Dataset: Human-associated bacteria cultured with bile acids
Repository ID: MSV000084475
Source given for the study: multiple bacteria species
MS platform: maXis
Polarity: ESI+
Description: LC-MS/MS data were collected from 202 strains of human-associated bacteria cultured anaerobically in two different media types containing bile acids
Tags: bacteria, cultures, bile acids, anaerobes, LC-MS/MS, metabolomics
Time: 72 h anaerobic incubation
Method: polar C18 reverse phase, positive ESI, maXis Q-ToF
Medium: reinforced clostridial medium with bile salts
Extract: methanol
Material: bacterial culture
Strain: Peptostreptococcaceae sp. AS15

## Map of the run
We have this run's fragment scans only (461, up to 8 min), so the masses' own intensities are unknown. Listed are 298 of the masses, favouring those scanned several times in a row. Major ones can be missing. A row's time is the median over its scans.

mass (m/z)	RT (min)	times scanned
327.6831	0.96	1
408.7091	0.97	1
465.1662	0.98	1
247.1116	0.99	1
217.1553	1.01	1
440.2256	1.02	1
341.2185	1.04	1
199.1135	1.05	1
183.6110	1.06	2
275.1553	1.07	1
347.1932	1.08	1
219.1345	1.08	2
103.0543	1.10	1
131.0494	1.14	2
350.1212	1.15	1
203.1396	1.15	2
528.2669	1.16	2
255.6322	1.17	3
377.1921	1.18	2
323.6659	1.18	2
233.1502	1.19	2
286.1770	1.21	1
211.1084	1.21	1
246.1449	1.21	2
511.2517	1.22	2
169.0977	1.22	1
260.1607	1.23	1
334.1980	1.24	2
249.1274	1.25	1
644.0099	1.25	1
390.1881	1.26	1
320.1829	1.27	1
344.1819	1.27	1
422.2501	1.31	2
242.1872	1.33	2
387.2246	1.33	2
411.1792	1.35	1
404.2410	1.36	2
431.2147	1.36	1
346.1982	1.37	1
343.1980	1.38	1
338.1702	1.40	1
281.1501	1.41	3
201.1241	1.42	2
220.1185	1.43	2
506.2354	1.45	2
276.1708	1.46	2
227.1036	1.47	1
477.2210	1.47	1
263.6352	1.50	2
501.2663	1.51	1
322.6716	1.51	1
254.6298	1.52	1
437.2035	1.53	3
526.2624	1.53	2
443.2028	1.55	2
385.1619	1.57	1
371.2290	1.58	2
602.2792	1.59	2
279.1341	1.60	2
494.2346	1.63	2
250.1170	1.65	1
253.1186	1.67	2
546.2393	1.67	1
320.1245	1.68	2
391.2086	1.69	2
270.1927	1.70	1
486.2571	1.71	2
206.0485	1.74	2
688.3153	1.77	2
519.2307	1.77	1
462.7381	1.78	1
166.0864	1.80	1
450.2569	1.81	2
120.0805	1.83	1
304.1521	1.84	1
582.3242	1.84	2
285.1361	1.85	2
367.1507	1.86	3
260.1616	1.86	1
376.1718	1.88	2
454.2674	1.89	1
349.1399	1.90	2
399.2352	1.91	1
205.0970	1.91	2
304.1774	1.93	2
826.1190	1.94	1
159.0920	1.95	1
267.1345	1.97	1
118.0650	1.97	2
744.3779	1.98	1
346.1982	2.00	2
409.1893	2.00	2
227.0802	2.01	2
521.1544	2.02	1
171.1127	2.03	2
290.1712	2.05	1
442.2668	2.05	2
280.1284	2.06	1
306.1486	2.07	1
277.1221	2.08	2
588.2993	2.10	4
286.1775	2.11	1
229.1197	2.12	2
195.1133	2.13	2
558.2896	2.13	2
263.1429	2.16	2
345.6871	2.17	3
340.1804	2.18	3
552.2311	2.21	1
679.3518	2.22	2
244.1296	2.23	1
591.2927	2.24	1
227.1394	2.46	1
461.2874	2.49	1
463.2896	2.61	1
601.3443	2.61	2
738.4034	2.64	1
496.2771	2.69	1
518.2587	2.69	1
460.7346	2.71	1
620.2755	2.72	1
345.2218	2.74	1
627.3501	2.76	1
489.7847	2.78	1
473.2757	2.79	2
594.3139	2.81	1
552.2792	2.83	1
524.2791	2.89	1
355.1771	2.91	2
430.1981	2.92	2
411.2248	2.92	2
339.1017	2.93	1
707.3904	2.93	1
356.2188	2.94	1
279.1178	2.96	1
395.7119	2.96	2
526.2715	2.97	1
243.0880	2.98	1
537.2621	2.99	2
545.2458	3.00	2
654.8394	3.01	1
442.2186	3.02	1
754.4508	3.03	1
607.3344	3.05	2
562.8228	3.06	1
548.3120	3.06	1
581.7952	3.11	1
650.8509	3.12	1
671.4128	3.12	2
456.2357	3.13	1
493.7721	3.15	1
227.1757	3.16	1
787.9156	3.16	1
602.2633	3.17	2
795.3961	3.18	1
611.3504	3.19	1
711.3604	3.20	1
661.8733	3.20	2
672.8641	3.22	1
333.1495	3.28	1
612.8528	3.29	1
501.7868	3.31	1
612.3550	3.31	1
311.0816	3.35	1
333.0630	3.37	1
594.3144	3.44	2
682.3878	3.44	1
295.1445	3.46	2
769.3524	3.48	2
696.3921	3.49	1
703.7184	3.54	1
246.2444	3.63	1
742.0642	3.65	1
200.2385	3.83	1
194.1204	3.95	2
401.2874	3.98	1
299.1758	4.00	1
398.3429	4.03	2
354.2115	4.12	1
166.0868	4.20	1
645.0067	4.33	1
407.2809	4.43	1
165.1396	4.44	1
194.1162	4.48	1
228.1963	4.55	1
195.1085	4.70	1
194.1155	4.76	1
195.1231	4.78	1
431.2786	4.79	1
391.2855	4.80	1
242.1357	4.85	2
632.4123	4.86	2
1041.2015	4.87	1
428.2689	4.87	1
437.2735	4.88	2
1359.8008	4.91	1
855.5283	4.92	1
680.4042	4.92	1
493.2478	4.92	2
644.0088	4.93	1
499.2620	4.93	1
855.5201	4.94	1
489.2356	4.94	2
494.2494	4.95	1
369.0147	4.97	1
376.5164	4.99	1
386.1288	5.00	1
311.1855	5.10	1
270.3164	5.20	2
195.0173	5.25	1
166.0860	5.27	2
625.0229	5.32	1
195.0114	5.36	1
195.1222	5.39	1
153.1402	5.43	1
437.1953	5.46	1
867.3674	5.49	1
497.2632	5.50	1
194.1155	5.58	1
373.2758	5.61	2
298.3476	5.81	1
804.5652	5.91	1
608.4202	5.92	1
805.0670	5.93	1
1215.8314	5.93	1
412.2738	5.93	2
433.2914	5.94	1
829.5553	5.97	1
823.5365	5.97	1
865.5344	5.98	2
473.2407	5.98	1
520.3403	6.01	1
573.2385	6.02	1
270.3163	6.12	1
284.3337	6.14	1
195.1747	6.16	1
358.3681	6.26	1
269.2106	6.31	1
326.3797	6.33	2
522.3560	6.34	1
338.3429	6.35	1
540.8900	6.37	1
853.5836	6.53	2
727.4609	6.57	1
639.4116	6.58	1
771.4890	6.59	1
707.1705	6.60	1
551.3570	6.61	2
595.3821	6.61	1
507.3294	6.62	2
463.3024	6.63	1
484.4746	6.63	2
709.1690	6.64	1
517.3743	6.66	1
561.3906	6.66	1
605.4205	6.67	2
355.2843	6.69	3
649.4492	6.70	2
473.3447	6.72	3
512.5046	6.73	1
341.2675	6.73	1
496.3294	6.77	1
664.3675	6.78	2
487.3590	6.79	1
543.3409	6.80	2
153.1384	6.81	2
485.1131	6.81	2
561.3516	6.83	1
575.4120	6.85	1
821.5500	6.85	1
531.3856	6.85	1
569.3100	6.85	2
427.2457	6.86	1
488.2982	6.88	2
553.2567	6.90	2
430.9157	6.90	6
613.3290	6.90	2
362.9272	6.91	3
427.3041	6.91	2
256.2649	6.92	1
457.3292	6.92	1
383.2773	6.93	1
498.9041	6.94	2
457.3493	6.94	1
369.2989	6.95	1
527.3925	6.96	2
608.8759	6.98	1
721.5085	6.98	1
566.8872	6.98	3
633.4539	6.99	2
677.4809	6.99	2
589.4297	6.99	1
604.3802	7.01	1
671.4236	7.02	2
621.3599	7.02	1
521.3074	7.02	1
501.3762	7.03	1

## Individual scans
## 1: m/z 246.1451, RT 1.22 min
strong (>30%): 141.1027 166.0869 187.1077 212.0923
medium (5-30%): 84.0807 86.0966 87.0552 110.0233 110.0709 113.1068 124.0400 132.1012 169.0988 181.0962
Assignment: [M+H]+ of C10H19N3O4; a weak lead is Asn-Leu, CC(C)CC(NC(=O)C(N)CC(N)=O)C(=O)O or something close to it. Confidence 0.52. Class: Carboxylic acids and derivatives.
Peak assignments: 84.0807 C5H10N+; 86.0966 C5H12N+; 87.0552 C3H7N2O+; 110.0233 C5H4NO2+; 110.0709 C5H8N3+; 113.1068 C6H13N2+; 124.0400 C6H6NO2+; 132.1012 C6H14NO2+; 141.1027 C7H13N2O+; 166.0869 C9H12NO2+; 181.0962 C9H13N2O2+; 187.1077 C8H15N2O3+ (C2H5NO lost)
Structure candidates for C10H19N3O4 [M+H]+, most likely first: Asn-Leu, CC(C)CC(NC(=O)C(N)CC(N)=O)C(=O)O: 0.40; Asparaginyl-Isoleucine, CCC(C)C(NC(=O)C(N)CC(N)=O)C(=O)O: 0.05; something else: 0.55

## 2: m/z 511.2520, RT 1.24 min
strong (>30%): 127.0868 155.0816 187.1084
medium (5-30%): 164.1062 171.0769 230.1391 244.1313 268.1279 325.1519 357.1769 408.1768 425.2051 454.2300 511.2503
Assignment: [M+H]+ of C22H34N6O8; a weak lead is CC(NC(=O)C1CCCN1C(=O)CNC(=O)C1CC(O)CN1C(=O)C1CCCN1C(=O)CN)C(=O)O or something close to it. Confidence 0.69. Class: Polypeptides.
Peak assignments: 127.0868 C6H11N2O+; 155.0816 C7H11N2O2+; 164.1062 C10H14NO+; 171.0769 C7H11N2O3+; 187.1084 C8H15N2O3+; 357.1769 C15H25N4O6+; 408.1768 C19H26N3O7+; 454.2300 C20H32N5O7+ (C2H3NO lost); 511.2503 C22H35N6O8+ (precursor)

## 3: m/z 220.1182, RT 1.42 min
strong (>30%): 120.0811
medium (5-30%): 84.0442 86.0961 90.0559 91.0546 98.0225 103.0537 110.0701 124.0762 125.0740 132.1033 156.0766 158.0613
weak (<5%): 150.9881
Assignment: [M+H]+ of C9H17NO5, probably pantothenic acid, CC(C)(CO)C(O)C(=O)NCCC(=O)O. This scan alone may not settle the call. Confidence 0.83.
Peak assignments: 84.0442 C4H6NO+; 86.0961 C5H12N+; 90.0559 C3H8NO2+; 91.0546 C7H7+; 103.0537 C8H7+; 120.0811 C8H10N+; 124.0762 C7H10NO+
Structure candidates for C9H17NO5 [M+H]+, most likely first: pantothenic acid, CC(C)(CO)C(O)C(=O)NCCC(=O)O: 0.83; something else: 0.17

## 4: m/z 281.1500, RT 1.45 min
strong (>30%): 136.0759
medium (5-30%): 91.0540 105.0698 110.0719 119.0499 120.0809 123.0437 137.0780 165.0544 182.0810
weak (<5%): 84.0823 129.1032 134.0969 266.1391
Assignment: Tentative: Tyrosyl-Valine (C14H20N2O4, [M+H]+), CC(C)C(NC(=O)C(N)Cc1ccc(O)cc1)C(=O)O, or a close isomer. (Organic acids and derivatives / Carboxylic acids and derivatives).
Peak assignments: 91.0540 C7H7+; 119.0499 C8H7O+; 120.0809 C8H10N+; 129.1032 C6H13N2O+; 136.0759 C8H10NO+

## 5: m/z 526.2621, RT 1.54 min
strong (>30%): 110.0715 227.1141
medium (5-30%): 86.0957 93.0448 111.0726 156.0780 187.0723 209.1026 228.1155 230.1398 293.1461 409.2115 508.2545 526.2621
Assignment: [M+H]+ of C22H35N7O8; a weak lead is CC(C)CC(NC(=O)CNC(=O)C(N)CCC(=O)O)C(=O)NC(Cc1cnc[nH]1)C(=O)NC(C)C(=O)O or something close to it. Confidence 0.51. Class: Polypeptides.
Peak assignments: 86.0957 C5H12N+; 93.0448 C5H5N2+; 110.0715 C5H8N3+; 227.1141 C9H15N4O3+; 293.1461 C10H21N4O6+; 526.2621 C22H36N7O8+ (precursor)
Structure candidates for C22H35N7O8 [M+H]+, most likely first: CC(C)CC(NC(=O)CNC(=O)C(N)CCC(=O)O)C(=O)NC(Cc1cnc[nH]1)C(=O)NC(C)C(=O)O: 0.13; something else: 0.87

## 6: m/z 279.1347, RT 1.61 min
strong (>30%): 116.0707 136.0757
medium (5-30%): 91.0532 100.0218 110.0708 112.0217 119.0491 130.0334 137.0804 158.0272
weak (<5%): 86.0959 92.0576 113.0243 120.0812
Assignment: Tentative: tyrosyl-proline (C14H18N2O4, [M+H]+), NC(Cc1ccc(O)cc1)C(=O)N1CCCC1C(=O)O, or a close isomer. Class: Organic acids and derivatives > Carboxylic acids and derivatives.
Peak assignments: 86.0959 C5H12N+; 91.0532 C7H7+; 116.0707 C5H10NO2+; 119.0491 C8H7O+; 120.0812 C8H10N+; 136.0757 C8H10NO+

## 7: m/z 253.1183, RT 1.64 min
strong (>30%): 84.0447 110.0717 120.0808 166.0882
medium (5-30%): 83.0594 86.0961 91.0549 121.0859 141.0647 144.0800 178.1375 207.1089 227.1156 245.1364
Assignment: [M+H]+ of C12H16N2O4; a weak lead is Ser-phe, NC(CO)C(=O)NC(Cc1ccccc1)C(=O)O or something close to it. Confidence 0.70. Class: Carboxylic acids and derivatives.
Peak assignments: 83.0594 C4H7N2+; 84.0447 C4H6NO+; 86.0961 C5H12N+; 91.0549 C7H7+; 120.0808 C8H10N+; 144.0800 C10H10N+; 227.1156 C11H17NO4+•
Structure candidates for C12H16N2O4 [M+H]+, most likely first: Ser-phe, NC(CO)C(=O)NC(Cc1ccccc1)C(=O)O: 0.27; H-Phe-Ser-OH, NC(Cc1ccccc1)C(=O)NC(CO)C(=O)O: 0.05; something else: 0.68

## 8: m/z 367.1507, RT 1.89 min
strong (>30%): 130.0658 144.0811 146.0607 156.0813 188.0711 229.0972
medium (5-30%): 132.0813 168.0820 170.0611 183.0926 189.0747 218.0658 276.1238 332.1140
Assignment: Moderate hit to 1-beta-D-Glucopyranosyl-L-tryptophan, NC(Cc1cn(C2OC(CO)C(O)C(O)C2O)c2ccccc12)C(=O)O; C17H22N2O7 as [M+H]+. The formula is firmer than the structure. Belongs to Nucleosides, nucleotides, and analogues / Nucleoside and nucleotide analogues.
Peak assignments: 130.0658 C9H8N+; 132.0813 C9H10N+; 144.0811 C10H10N+; 146.0607 C9H8NO+; 156.0813 C11H10N+; 183.0926 C12H11N2+; 188.0711 C11H10NO2+; 218.0658 C8H12NO6+; 229.0972 C13H13N2O2+; 276.1238 C15H18NO4+ (C2H5NO3 lost); 332.1140 C17H18NO6+ (H2O + NH3 lost)

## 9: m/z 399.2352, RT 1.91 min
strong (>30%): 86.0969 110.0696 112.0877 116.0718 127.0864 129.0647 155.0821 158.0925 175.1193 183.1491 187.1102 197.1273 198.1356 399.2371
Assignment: [M+H]+ of C17H30N6O5; a weak lead is Pyroglutamylisoleucylarginine, CCC(C)C(NC(=O)C1CCC(=O)N1)C(=O)NC(CCCN=C(N)N)C(=O)O or something close to it. This scan alone may not settle the call. Confidence 0.54.
Peak assignments: 86.0969 C5H12N+; 112.0877 C5H10N3+; 127.0864 C6H11N2O+; 155.0821 C7H11N2O2+; 158.0925 C6H12N3O2+; 175.1193 C6H15N4O2+; 183.1491 C10H19N2O+; 187.1102 C11H13N3+•; 198.1356 C8H16N5O+; 399.2371 C17H31N6O5+ (precursor)
Structure candidates for C17H30N6O5 [M+H]+, most likely first: Pyroglutamylisoleucylarginine, CCC(C)C(NC(=O)C1CCC(=O)N1)C(=O)NC(CCCN=C(N)N)C(=O)O: 0.12; CC(C)CC(NC(=O)C1CCC(=O)N1)C(=O)NC(CCCN=C(N)N)C(=O)O: 0.06; something else: 0.82

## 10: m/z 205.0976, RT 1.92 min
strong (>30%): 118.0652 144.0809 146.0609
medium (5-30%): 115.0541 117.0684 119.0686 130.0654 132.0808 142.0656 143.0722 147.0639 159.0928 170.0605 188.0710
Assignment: [M+H]+ of Tryptophan (C11H12N2O2); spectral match. NC(Cc1c[nH]c2ccccc12)C(=O)O. (Organoheterocyclic compounds / Indoles and derivatives).
Peak assignments: 115.0541 C9H7+ (C2H6N2O2 lost); 118.0652 C8H8N+ (piece *c1c[nH]c2ccccc12); 130.0654 C9H8N+ indolylmethyl (quinolinium); 132.0808 C9H10N+ (piece *Cc1c[nH]c2ccccc12); 142.0656 C10H8N+ (CH5NO2 lost); 143.0722 C10H9N+•; 144.0809 C10H10N+ (CH3NO2 lost); 146.0609 C9H8NO+ (C2H5NO lost); 170.0605 C11H8NO+ (H2O + NH3 lost); 188.0710 C11H10NO2+ (NH3 lost)

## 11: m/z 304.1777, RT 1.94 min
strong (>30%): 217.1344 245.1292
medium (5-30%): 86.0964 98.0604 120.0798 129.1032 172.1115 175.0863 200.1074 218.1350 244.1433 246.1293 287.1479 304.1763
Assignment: [M+H]+ of C15H21N5O2; probably N=C(N)NCCCC1NC(=O)C(Cc2ccccc2)NC1=O or a near isomer. Confidence 0.74. Class: Carboxylic acids and derivatives.
Peak assignments: 86.0964 C5H12N+; 98.0604 C5H8NO+; 120.0798 C8H10N+; 172.1115 C12H14N+; 175.0863 C10H11N2O+; 200.1074 C13H14NO+; 217.1344 C13H17N2O+ (C2H5N3O lost); 244.1433 C14H18N3O+ (CH4N2O lost); 245.1292 C14H17N2O2+ (CH5N3 lost); 304.1763 C15H22N5O2+ (precursor)

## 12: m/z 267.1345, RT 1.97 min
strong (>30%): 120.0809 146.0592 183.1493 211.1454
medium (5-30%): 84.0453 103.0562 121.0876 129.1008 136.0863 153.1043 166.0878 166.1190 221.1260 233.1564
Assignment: [M+H]+ of C13H18N2O4; a weak lead is H-Thr-Phe-OH, CC(O)C(N)C(=O)NC(Cc1ccccc1)C(=O)O or something close to it. Confidence 0.51. Class: Carboxylic acids and derivatives.
Peak assignments: 84.0453 C4H6NO+; 120.0809 C8H10N+; 121.0876 C8H11N+•; 146.0592 C9H8NO+; 183.1493 C10H19N2O+ (C3O3 lost)

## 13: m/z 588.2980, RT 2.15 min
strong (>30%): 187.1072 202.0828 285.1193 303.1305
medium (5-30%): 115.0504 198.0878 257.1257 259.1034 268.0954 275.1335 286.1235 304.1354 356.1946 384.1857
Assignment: Likely formula C24H41N7O10 ([M+H]+, ion C24H42N7O10+). Confidence 0.96. Class: Carboxylic acids and derivatives.
Peak assignments: 115.0504 C4H7N2O2+; 187.1072 C8H15N2O3+; 198.0878 C8H12N3O3+; 303.1305 C11H19N4O6+

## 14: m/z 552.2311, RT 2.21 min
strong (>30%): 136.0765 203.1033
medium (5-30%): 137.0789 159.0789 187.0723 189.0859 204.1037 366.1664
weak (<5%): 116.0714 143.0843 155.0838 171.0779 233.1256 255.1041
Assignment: [M+H]+ of C24H33N5O10; a weak lead is CC(NC(=O)C(N)CC(=O)O)C(=O)NC(Cc1ccc(O)cc1)C(=O)N1CCCC1C(=O)NC(CO)C(=O)O or something close to it. Confidence 0.52. Class: Polypeptides.
Peak assignments: 116.0714 C5H10NO2+; 136.0765 C8H10NO+; 187.0723 C7H11N2O4+; 203.1033 C8H15N2O4+; 366.1664 C17H24N3O6+

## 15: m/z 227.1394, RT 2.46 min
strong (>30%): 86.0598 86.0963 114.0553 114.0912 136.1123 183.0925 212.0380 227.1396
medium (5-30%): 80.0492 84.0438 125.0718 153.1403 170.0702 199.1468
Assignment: [M+H]+ of C11H18N2O3; probably cyclo(L-Leu-L-4-Hyp), CC(C)CC1NC(=O)C2CC(O)CN2C1=O or a near isomer. Confidence 0.82. Class: Carboxylic acids and derivatives.
Peak assignments: 80.0492 C5H6N+; 84.0438 C4H6NO+; 86.0598 C4H8NO+; 86.0963 C5H12N+; 114.0553 C5H8NO2+; 114.0912 C6H12NO+; 125.0718 C6H9N2O+; 136.1123 C9H14N+ (C2H5NO3 lost); 227.1396 C11H19N2O3+ (precursor)
Structure candidates for C11H18N2O3 [M+H]+, most likely first: cyclo(L-Leu-L-4-Hyp), CC(C)CC1NC(=O)C2CC(O)CN2C1=O: 0.26; CC(C)CC1NC(=O)C2C(O)CCN2C1=O: 0.13; CCC(C)C1NC(=O)C2CC(O)CN2C1=O: 0.05; something else: 0.56

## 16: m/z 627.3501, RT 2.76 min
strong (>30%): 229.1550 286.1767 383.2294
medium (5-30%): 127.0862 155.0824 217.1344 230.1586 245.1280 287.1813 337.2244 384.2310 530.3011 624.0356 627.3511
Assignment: [M+H]+ of C32H46N6O7; probably Isoleucine, L-prolyl-phenylalanyl-prolylglycyl-prolyl-, CCC(C)C(NC(=O)C1CCCN1C(=O)CNC(=O)C1CCCN1C(=O)C(Cc1ccccc1)NC(=O)C1CCCN1)C(=O)O or a near isomer. Confidence 0.70. Class: Polypeptides.
Peak assignments: 127.0862 C6H11N2O+; 155.0824 C7H11N2O2+; 217.1344 C13H17N2O+; 229.1550 C11H21N2O3+; 245.1280 C14H17N2O2+; 286.1767 C13H24N3O4+; 337.2244 C17H29N4O3+; 383.2294 C18H31N4O5+; 627.3511 C32H47N6O7+ (precursor)

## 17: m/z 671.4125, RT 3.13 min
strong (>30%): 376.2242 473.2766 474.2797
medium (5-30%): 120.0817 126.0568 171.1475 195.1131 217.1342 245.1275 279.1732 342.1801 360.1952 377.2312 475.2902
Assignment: [M+H]+ of C35H54N6O7; a weak lead is CC(C)CC(NC(=O)C(Cc1ccccc1)NC(=O)C1CCCN1C(=O)C1CCCN1C(=O)C(NC(=O)C(N)C(C)C)C(C)C)C(=O)O or something close to it. Confidence 0.57. Class: Polypeptides.
Peak assignments: 120.0817 C8H10N+; 195.1131 C10H15N2O2+; 217.1342 C13H17N2O+; 245.1275 C14H17N2O2+; 342.1801 C19H24N3O3+; 360.1952 C24H26NO2+; 376.2242 C20H30N3O4+; 473.2766 C25H37N4O5+

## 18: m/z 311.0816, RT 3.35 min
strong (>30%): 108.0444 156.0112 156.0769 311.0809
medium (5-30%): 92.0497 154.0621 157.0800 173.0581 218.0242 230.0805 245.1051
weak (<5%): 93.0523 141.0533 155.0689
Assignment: [M+H]+ of C12H14N4O4S, probably Sulfadimethoxine, COc1cc(NS(=O)(=O)c2ccc(N)cc2)nc(OC)n1. Confidence 0.79. Class: Benzene and substituted derivatives.
Peak assignments: 92.0497 C6H6N+ (piece *c1ccc(N)cc1); 108.0444 C6H6NO+; 156.0112 C6H6NO2S+ (piece *S(=O)(=O)c1ccc(N)cc1); 156.0769 C6H10N3O2+ (piece *Nc1cc(OC)nc(OC)n1); 218.0242 C6H8N3O4S+ (piece *S(=O)(=O)Nc1cc(OC)nc(OC)n1); 311.0809 C12H15N4O4S+ (precursor)
Structure candidates for C12H14N4O4S [M+H]+, most likely first: Sulfadimethoxine, COc1cc(NS(=O)(=O)c2ccc(N)cc2)nc(OC)n1: 0.79; sulphamoprine, COc1cc(OC)nc(NS(=O)(=O)c2ccc(N)cc2)n1: 0.09; Sulfadoxine, COc1ncnc(NS(=O)(=O)c2ccc(N)cc2)c1OC: 0.05; something else: 0.07

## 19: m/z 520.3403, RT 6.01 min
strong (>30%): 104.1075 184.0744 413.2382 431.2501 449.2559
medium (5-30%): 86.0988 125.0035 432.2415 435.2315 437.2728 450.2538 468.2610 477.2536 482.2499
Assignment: [M+H]+ of LPC 18:2, C26H50NO7P (rule-based lipid annotation).
Peak assignments: 104.1075 C5H14NO+; 184.0744 C5H15NO4P+

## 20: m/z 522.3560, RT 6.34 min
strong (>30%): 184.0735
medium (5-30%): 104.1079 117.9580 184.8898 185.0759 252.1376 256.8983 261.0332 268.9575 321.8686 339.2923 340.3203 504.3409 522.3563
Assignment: LPC 18:1, C26H52NO7P, [M+H]+; lysophosphatidylcholine by its class-specific fragments.
Peak assignments: 104.1079 C5H14NO+; 184.0735 C5H15NO4P+; 252.1376 C17H18NO+; 340.3203 C21H42NO2+; 522.3563 C26H53NO7P+ (precursor)

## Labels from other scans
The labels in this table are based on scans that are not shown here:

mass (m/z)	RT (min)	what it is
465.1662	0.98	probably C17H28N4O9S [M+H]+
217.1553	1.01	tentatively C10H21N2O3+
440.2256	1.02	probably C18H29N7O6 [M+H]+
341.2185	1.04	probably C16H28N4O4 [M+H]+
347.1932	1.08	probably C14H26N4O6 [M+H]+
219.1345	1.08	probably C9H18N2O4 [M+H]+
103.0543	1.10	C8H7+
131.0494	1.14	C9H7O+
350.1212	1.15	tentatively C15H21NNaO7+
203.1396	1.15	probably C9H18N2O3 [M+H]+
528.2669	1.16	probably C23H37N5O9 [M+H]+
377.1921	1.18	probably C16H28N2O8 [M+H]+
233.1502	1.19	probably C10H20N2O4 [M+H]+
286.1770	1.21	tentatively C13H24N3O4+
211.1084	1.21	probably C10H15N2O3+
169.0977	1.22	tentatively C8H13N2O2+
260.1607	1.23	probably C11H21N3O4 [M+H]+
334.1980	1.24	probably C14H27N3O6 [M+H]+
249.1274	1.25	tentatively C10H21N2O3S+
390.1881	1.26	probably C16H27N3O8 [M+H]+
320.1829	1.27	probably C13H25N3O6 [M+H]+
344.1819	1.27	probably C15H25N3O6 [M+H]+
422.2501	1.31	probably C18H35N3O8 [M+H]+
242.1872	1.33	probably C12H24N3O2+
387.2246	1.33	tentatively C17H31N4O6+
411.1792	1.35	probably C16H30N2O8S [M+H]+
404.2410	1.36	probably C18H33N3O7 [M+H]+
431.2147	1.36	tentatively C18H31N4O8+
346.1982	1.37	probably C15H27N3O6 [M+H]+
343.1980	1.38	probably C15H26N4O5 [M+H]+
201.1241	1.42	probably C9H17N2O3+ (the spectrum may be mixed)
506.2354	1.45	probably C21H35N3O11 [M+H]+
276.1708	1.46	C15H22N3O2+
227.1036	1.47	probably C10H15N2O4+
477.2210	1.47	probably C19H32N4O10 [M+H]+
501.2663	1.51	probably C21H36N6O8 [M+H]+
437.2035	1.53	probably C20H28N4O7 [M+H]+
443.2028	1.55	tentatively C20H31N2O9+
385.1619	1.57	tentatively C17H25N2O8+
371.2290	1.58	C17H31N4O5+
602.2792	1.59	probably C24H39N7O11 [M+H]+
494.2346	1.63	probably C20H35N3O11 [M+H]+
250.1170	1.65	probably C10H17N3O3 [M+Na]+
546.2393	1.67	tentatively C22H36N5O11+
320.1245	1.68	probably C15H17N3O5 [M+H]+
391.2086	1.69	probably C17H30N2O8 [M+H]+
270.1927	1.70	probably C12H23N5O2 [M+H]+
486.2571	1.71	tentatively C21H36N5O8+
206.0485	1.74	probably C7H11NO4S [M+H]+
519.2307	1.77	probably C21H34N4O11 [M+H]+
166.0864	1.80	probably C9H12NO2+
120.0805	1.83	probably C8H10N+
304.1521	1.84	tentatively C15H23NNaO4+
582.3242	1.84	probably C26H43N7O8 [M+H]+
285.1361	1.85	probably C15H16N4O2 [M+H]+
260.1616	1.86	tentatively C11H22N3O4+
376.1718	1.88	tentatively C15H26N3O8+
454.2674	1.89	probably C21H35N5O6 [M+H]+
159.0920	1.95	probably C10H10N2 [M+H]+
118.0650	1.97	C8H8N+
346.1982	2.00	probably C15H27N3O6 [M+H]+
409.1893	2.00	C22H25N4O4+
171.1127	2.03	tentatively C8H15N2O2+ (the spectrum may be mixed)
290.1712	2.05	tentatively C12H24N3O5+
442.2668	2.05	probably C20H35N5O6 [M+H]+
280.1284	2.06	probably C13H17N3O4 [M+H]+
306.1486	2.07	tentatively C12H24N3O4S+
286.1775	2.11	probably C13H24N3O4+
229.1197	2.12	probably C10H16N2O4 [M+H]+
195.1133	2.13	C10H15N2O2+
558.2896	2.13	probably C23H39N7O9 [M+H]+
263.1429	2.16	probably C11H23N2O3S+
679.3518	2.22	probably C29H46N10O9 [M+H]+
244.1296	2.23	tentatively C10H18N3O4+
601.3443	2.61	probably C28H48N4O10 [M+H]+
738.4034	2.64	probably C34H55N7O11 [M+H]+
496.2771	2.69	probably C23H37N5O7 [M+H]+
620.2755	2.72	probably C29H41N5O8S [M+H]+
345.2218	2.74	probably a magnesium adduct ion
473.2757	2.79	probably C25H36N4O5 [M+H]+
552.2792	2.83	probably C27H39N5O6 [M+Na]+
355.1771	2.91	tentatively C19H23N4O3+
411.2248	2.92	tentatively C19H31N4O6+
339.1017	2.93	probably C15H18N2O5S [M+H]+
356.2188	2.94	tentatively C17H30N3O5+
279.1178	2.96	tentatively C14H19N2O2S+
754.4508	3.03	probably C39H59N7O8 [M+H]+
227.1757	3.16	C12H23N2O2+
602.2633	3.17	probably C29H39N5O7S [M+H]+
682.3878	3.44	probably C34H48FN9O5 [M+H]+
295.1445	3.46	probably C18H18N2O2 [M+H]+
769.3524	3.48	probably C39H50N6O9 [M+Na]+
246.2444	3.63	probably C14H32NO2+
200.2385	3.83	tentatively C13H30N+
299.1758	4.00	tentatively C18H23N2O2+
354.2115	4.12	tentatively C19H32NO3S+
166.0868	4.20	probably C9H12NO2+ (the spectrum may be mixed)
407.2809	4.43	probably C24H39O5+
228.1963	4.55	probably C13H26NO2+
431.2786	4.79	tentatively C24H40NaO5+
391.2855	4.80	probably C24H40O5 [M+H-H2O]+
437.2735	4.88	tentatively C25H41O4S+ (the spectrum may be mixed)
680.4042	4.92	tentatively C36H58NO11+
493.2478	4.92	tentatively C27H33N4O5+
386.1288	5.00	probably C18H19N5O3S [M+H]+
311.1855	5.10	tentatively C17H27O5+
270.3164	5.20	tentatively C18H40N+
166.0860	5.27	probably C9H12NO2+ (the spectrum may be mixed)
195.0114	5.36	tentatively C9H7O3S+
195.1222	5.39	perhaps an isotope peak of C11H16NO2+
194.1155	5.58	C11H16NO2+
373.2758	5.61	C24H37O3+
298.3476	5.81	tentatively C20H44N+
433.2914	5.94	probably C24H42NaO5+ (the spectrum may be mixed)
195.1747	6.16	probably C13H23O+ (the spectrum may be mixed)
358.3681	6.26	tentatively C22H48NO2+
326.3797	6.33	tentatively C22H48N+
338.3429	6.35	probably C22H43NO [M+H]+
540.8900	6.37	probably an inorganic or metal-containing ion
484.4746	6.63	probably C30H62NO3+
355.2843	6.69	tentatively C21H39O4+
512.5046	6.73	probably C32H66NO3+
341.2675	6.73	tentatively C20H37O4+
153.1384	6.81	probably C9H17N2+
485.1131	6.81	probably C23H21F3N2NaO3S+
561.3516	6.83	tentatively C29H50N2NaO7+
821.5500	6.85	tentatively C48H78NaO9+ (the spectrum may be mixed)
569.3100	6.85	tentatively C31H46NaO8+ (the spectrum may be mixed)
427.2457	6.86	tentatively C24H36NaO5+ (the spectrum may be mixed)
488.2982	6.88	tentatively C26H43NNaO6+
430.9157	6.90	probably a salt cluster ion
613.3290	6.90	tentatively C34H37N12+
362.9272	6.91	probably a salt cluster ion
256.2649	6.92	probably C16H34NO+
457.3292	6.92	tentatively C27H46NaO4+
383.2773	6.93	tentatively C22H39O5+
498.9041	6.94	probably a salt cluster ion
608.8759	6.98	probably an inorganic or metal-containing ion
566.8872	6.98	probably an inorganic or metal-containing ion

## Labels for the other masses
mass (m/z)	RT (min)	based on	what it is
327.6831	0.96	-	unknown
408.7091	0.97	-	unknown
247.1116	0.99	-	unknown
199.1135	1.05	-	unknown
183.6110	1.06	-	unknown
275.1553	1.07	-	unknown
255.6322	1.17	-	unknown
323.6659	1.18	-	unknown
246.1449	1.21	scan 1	tentatively Asn-Leu or an isomer, C10H19N3O4 [M+H]+
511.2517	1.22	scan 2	tentatively CC(NC(=O)C1CCCN1C(=O)CNC(=O)C1CC(O)CN1C(=O)C1CCCN1C(=O)CN)C(=O)O or an isomer, C22H34N6O8 [M+H]+
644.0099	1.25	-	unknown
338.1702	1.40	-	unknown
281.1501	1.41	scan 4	tentatively Tyrosyl-Valine or an isomer, C14H20N2O4 [M+H]+
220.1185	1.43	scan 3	likely pantothenic acid, C9H17NO5 [M+H]+
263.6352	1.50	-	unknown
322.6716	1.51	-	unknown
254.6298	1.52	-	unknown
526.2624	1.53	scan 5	tentatively CC(C)CC(NC(=O)CNC(=O)C(N)CCC(=O)O)C(=O)NC(Cc1cnc[nH]1)C(=O)NC(C)C(=O)O or an isomer, C22H35N7O8 [M+H]+
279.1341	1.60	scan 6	tentatively tyrosyl-proline or an isomer, C14H18N2O4 [M+H]+
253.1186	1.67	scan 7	tentatively Ser-phe or an isomer, C12H16N2O4 [M+H]+
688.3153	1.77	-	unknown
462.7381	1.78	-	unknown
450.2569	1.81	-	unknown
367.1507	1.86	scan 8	tentatively 1-beta-D-Glucopyranosyl-L-tryptophan or an isomer, C17H22N2O7 [M+H]+
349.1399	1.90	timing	probably [M+H-H2O]+ of the molecule that gives 367.1507 (tentatively 1-beta-D-Glucopyranosyl-L-tryptophan or an isomer)
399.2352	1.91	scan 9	tentatively Pyroglutamylisoleucylarginine or an isomer, C17H30N6O5 [M+H]+
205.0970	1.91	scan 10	putatively Tryptophan, C11H12N2O2 [M+H]+
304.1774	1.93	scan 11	likely N=C(N)NCCCC1NC(=O)C(Cc2ccccc2)NC1=O or an isomer, C15H21N5O2 [M+H]+
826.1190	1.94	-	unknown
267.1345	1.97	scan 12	tentatively H-Thr-Phe-OH or an isomer, C13H18N2O4 [M+H]+
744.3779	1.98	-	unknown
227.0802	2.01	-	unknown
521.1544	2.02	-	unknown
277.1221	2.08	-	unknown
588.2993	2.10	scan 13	probably C24H41N7O10 [M+H]+
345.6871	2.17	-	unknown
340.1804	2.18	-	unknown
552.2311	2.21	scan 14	tentatively CC(NC(=O)C(N)CC(=O)O)C(=O)NC(Cc1ccc(O)cc1)C(=O)N1CCCC1C(=O)NC(CO)C(=O)O or an isomer, C24H33N5O10 [M+H]+
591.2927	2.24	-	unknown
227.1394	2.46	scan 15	likely cyclo(L-Leu-L-4-Hyp) or an isomer, C11H18N2O3 [M+H]+
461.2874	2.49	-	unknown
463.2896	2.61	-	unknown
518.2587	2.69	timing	probably [M+Na]+ of the molecule that gives 496.2771 (C23H37N5O7)
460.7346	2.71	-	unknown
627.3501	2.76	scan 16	likely Isoleucine, L-prolyl-phenylalanyl-prolylglycyl-prolyl- or an isomer, C32H46N6O7 [M+H]+
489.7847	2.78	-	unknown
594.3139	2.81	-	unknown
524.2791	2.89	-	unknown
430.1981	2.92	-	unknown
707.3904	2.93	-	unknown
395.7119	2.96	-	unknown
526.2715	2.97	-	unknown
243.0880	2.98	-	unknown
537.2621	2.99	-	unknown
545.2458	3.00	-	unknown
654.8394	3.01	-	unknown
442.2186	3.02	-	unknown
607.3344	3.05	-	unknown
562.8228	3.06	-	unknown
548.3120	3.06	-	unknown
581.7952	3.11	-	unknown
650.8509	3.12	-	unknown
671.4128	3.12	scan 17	tentatively CC(C)CC(NC(=O)C(Cc1ccccc1)NC(=O)C1CCCN1C(=O)C1CCCN1C(=O)C(NC(=O)C(N)C(C)C)C(C)C)C(=O)O or an isomer, C35H54N6O7 [M+H]+
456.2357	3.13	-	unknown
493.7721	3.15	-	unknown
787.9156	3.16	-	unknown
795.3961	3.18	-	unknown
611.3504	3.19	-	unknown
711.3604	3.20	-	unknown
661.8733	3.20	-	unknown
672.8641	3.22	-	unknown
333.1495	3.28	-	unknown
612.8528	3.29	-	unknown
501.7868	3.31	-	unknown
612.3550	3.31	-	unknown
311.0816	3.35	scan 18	likely Sulfadimethoxine, C12H14N4O4S [M+H]+, often an added standard
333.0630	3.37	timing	probably [M+Na]+ of the molecule that gives 311.0816 (likely Sulfadimethoxine), often an added standard
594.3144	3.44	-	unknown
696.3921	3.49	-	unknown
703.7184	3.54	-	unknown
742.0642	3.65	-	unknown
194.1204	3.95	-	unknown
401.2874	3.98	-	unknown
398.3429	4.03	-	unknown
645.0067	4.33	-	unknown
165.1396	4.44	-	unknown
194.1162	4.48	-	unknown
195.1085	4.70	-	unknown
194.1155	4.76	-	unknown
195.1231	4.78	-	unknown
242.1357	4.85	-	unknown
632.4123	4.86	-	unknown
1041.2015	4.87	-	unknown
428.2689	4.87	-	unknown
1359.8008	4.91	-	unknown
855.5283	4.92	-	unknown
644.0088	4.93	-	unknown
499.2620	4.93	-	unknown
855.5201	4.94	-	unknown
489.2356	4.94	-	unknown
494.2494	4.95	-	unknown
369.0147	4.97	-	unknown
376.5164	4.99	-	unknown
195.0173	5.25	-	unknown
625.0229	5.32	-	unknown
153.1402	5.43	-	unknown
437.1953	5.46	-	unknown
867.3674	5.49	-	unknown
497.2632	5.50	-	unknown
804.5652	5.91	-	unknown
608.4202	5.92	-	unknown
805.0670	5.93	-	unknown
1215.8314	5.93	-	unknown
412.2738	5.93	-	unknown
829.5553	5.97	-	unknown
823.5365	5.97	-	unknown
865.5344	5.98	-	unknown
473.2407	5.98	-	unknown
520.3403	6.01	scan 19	LPC 18:2, C26H50NO7P [M+H]+
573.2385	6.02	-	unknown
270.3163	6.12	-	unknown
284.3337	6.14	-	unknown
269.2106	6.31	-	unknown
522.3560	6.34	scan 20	LPC 18:1, C26H52NO7P [M+H]+
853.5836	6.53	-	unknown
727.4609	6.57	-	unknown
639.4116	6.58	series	likely an ethoxylated polymer, one of a series with steps of C2H4O
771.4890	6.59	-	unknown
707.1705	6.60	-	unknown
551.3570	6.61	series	likely an ethoxylated polymer, one of a series with steps of C2H4O
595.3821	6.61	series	likely an ethoxylated polymer, one of a series with steps of C2H4O
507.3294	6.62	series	likely an ethoxylated polymer, one of a series with steps of C2H4O
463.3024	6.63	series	likely an ethoxylated polymer, one of a series with steps of C2H4O
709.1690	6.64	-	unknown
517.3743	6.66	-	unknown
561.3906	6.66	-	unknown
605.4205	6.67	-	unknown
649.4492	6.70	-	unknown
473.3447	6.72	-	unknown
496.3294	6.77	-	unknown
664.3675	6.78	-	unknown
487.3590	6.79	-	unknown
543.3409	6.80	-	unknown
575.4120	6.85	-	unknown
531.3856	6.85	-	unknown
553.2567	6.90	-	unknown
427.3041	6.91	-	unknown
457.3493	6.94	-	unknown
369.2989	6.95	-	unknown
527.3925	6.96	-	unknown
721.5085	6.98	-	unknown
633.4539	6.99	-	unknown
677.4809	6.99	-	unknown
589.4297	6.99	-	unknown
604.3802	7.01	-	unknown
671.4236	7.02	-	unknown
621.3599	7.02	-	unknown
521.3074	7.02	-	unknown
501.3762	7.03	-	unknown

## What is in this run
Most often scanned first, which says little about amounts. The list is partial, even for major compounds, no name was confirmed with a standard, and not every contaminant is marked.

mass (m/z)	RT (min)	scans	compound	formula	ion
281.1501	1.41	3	tentatively Tyrosyl-Valine or an isomer	C14H20N2O4	[M+H]+
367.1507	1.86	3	tentatively 1-beta-D-Glucopyranosyl-L-tryptophan or an isomer	C17H22N2O7	[M+H]+
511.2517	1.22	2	tentatively CC(NC(=O)C1CCCN1C(=O)CNC(=O)C1CC(O)CN1C(=O)C1CCCN1C(=O)CN)C(=O)O or an isomer	C22H34N6O8	[M+H]+
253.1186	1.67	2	tentatively Ser-phe or an isomer	C12H16N2O4	[M+H]+
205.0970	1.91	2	putatively Tryptophan	C11H12N2O2	[M+H]+
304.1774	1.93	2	likely N=C(N)NCCCC1NC(=O)C(Cc2ccccc2)NC1=O or an isomer	C15H21N5O2	[M+H]+
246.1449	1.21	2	tentatively Asn-Leu or an isomer	C10H19N3O4	[M+H]+
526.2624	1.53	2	tentatively CC(C)CC(NC(=O)CNC(=O)C(N)CCC(=O)O)C(=O)NC(Cc1cnc[nH]1)C(=O)NC(C)C(=O)O or an isomer	C22H35N7O8	[M+H]+
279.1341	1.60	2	tentatively tyrosyl-proline or an isomer	C14H18N2O4	[M+H]+
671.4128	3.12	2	tentatively CC(C)CC(NC(=O)C(Cc1ccccc1)NC(=O)C1CCCN1C(=O)C1CCCN1C(=O)C(NC(=O)C(N)C(C)C)C(C)C)C(=O)O or an isomer	C35H54N6O7	[M+H]+
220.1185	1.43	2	likely pantothenic acid	C9H17NO5	[M+H]+
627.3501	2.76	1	likely Isoleucine, L-prolyl-phenylalanyl-prolylglycyl-prolyl- or an isomer	C32H46N6O7	[M+H]+
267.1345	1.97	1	tentatively H-Thr-Phe-OH or an isomer	C13H18N2O4	[M+H]+
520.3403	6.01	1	LPC 18:2	C26H50NO7P	[M+H]+
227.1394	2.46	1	likely cyclo(L-Leu-L-4-Hyp) or an isomer	C11H18N2O3	[M+H]+
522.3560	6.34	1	LPC 18:1	C26H52NO7P	[M+H]+
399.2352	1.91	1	tentatively Pyroglutamylisoleucylarginine or an isomer	C17H30N6O5	[M+H]+
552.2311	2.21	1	tentatively CC(NC(=O)C(N)CC(=O)O)C(=O)NC(Cc1ccc(O)cc1)C(=O)N1CCCC1C(=O)NC(CO)C(=O)O or an isomer	C24H33N5O10	[M+H]+
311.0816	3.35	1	likely Sulfadimethoxine, often an added standard	C12H14N4O4S	[M+H]+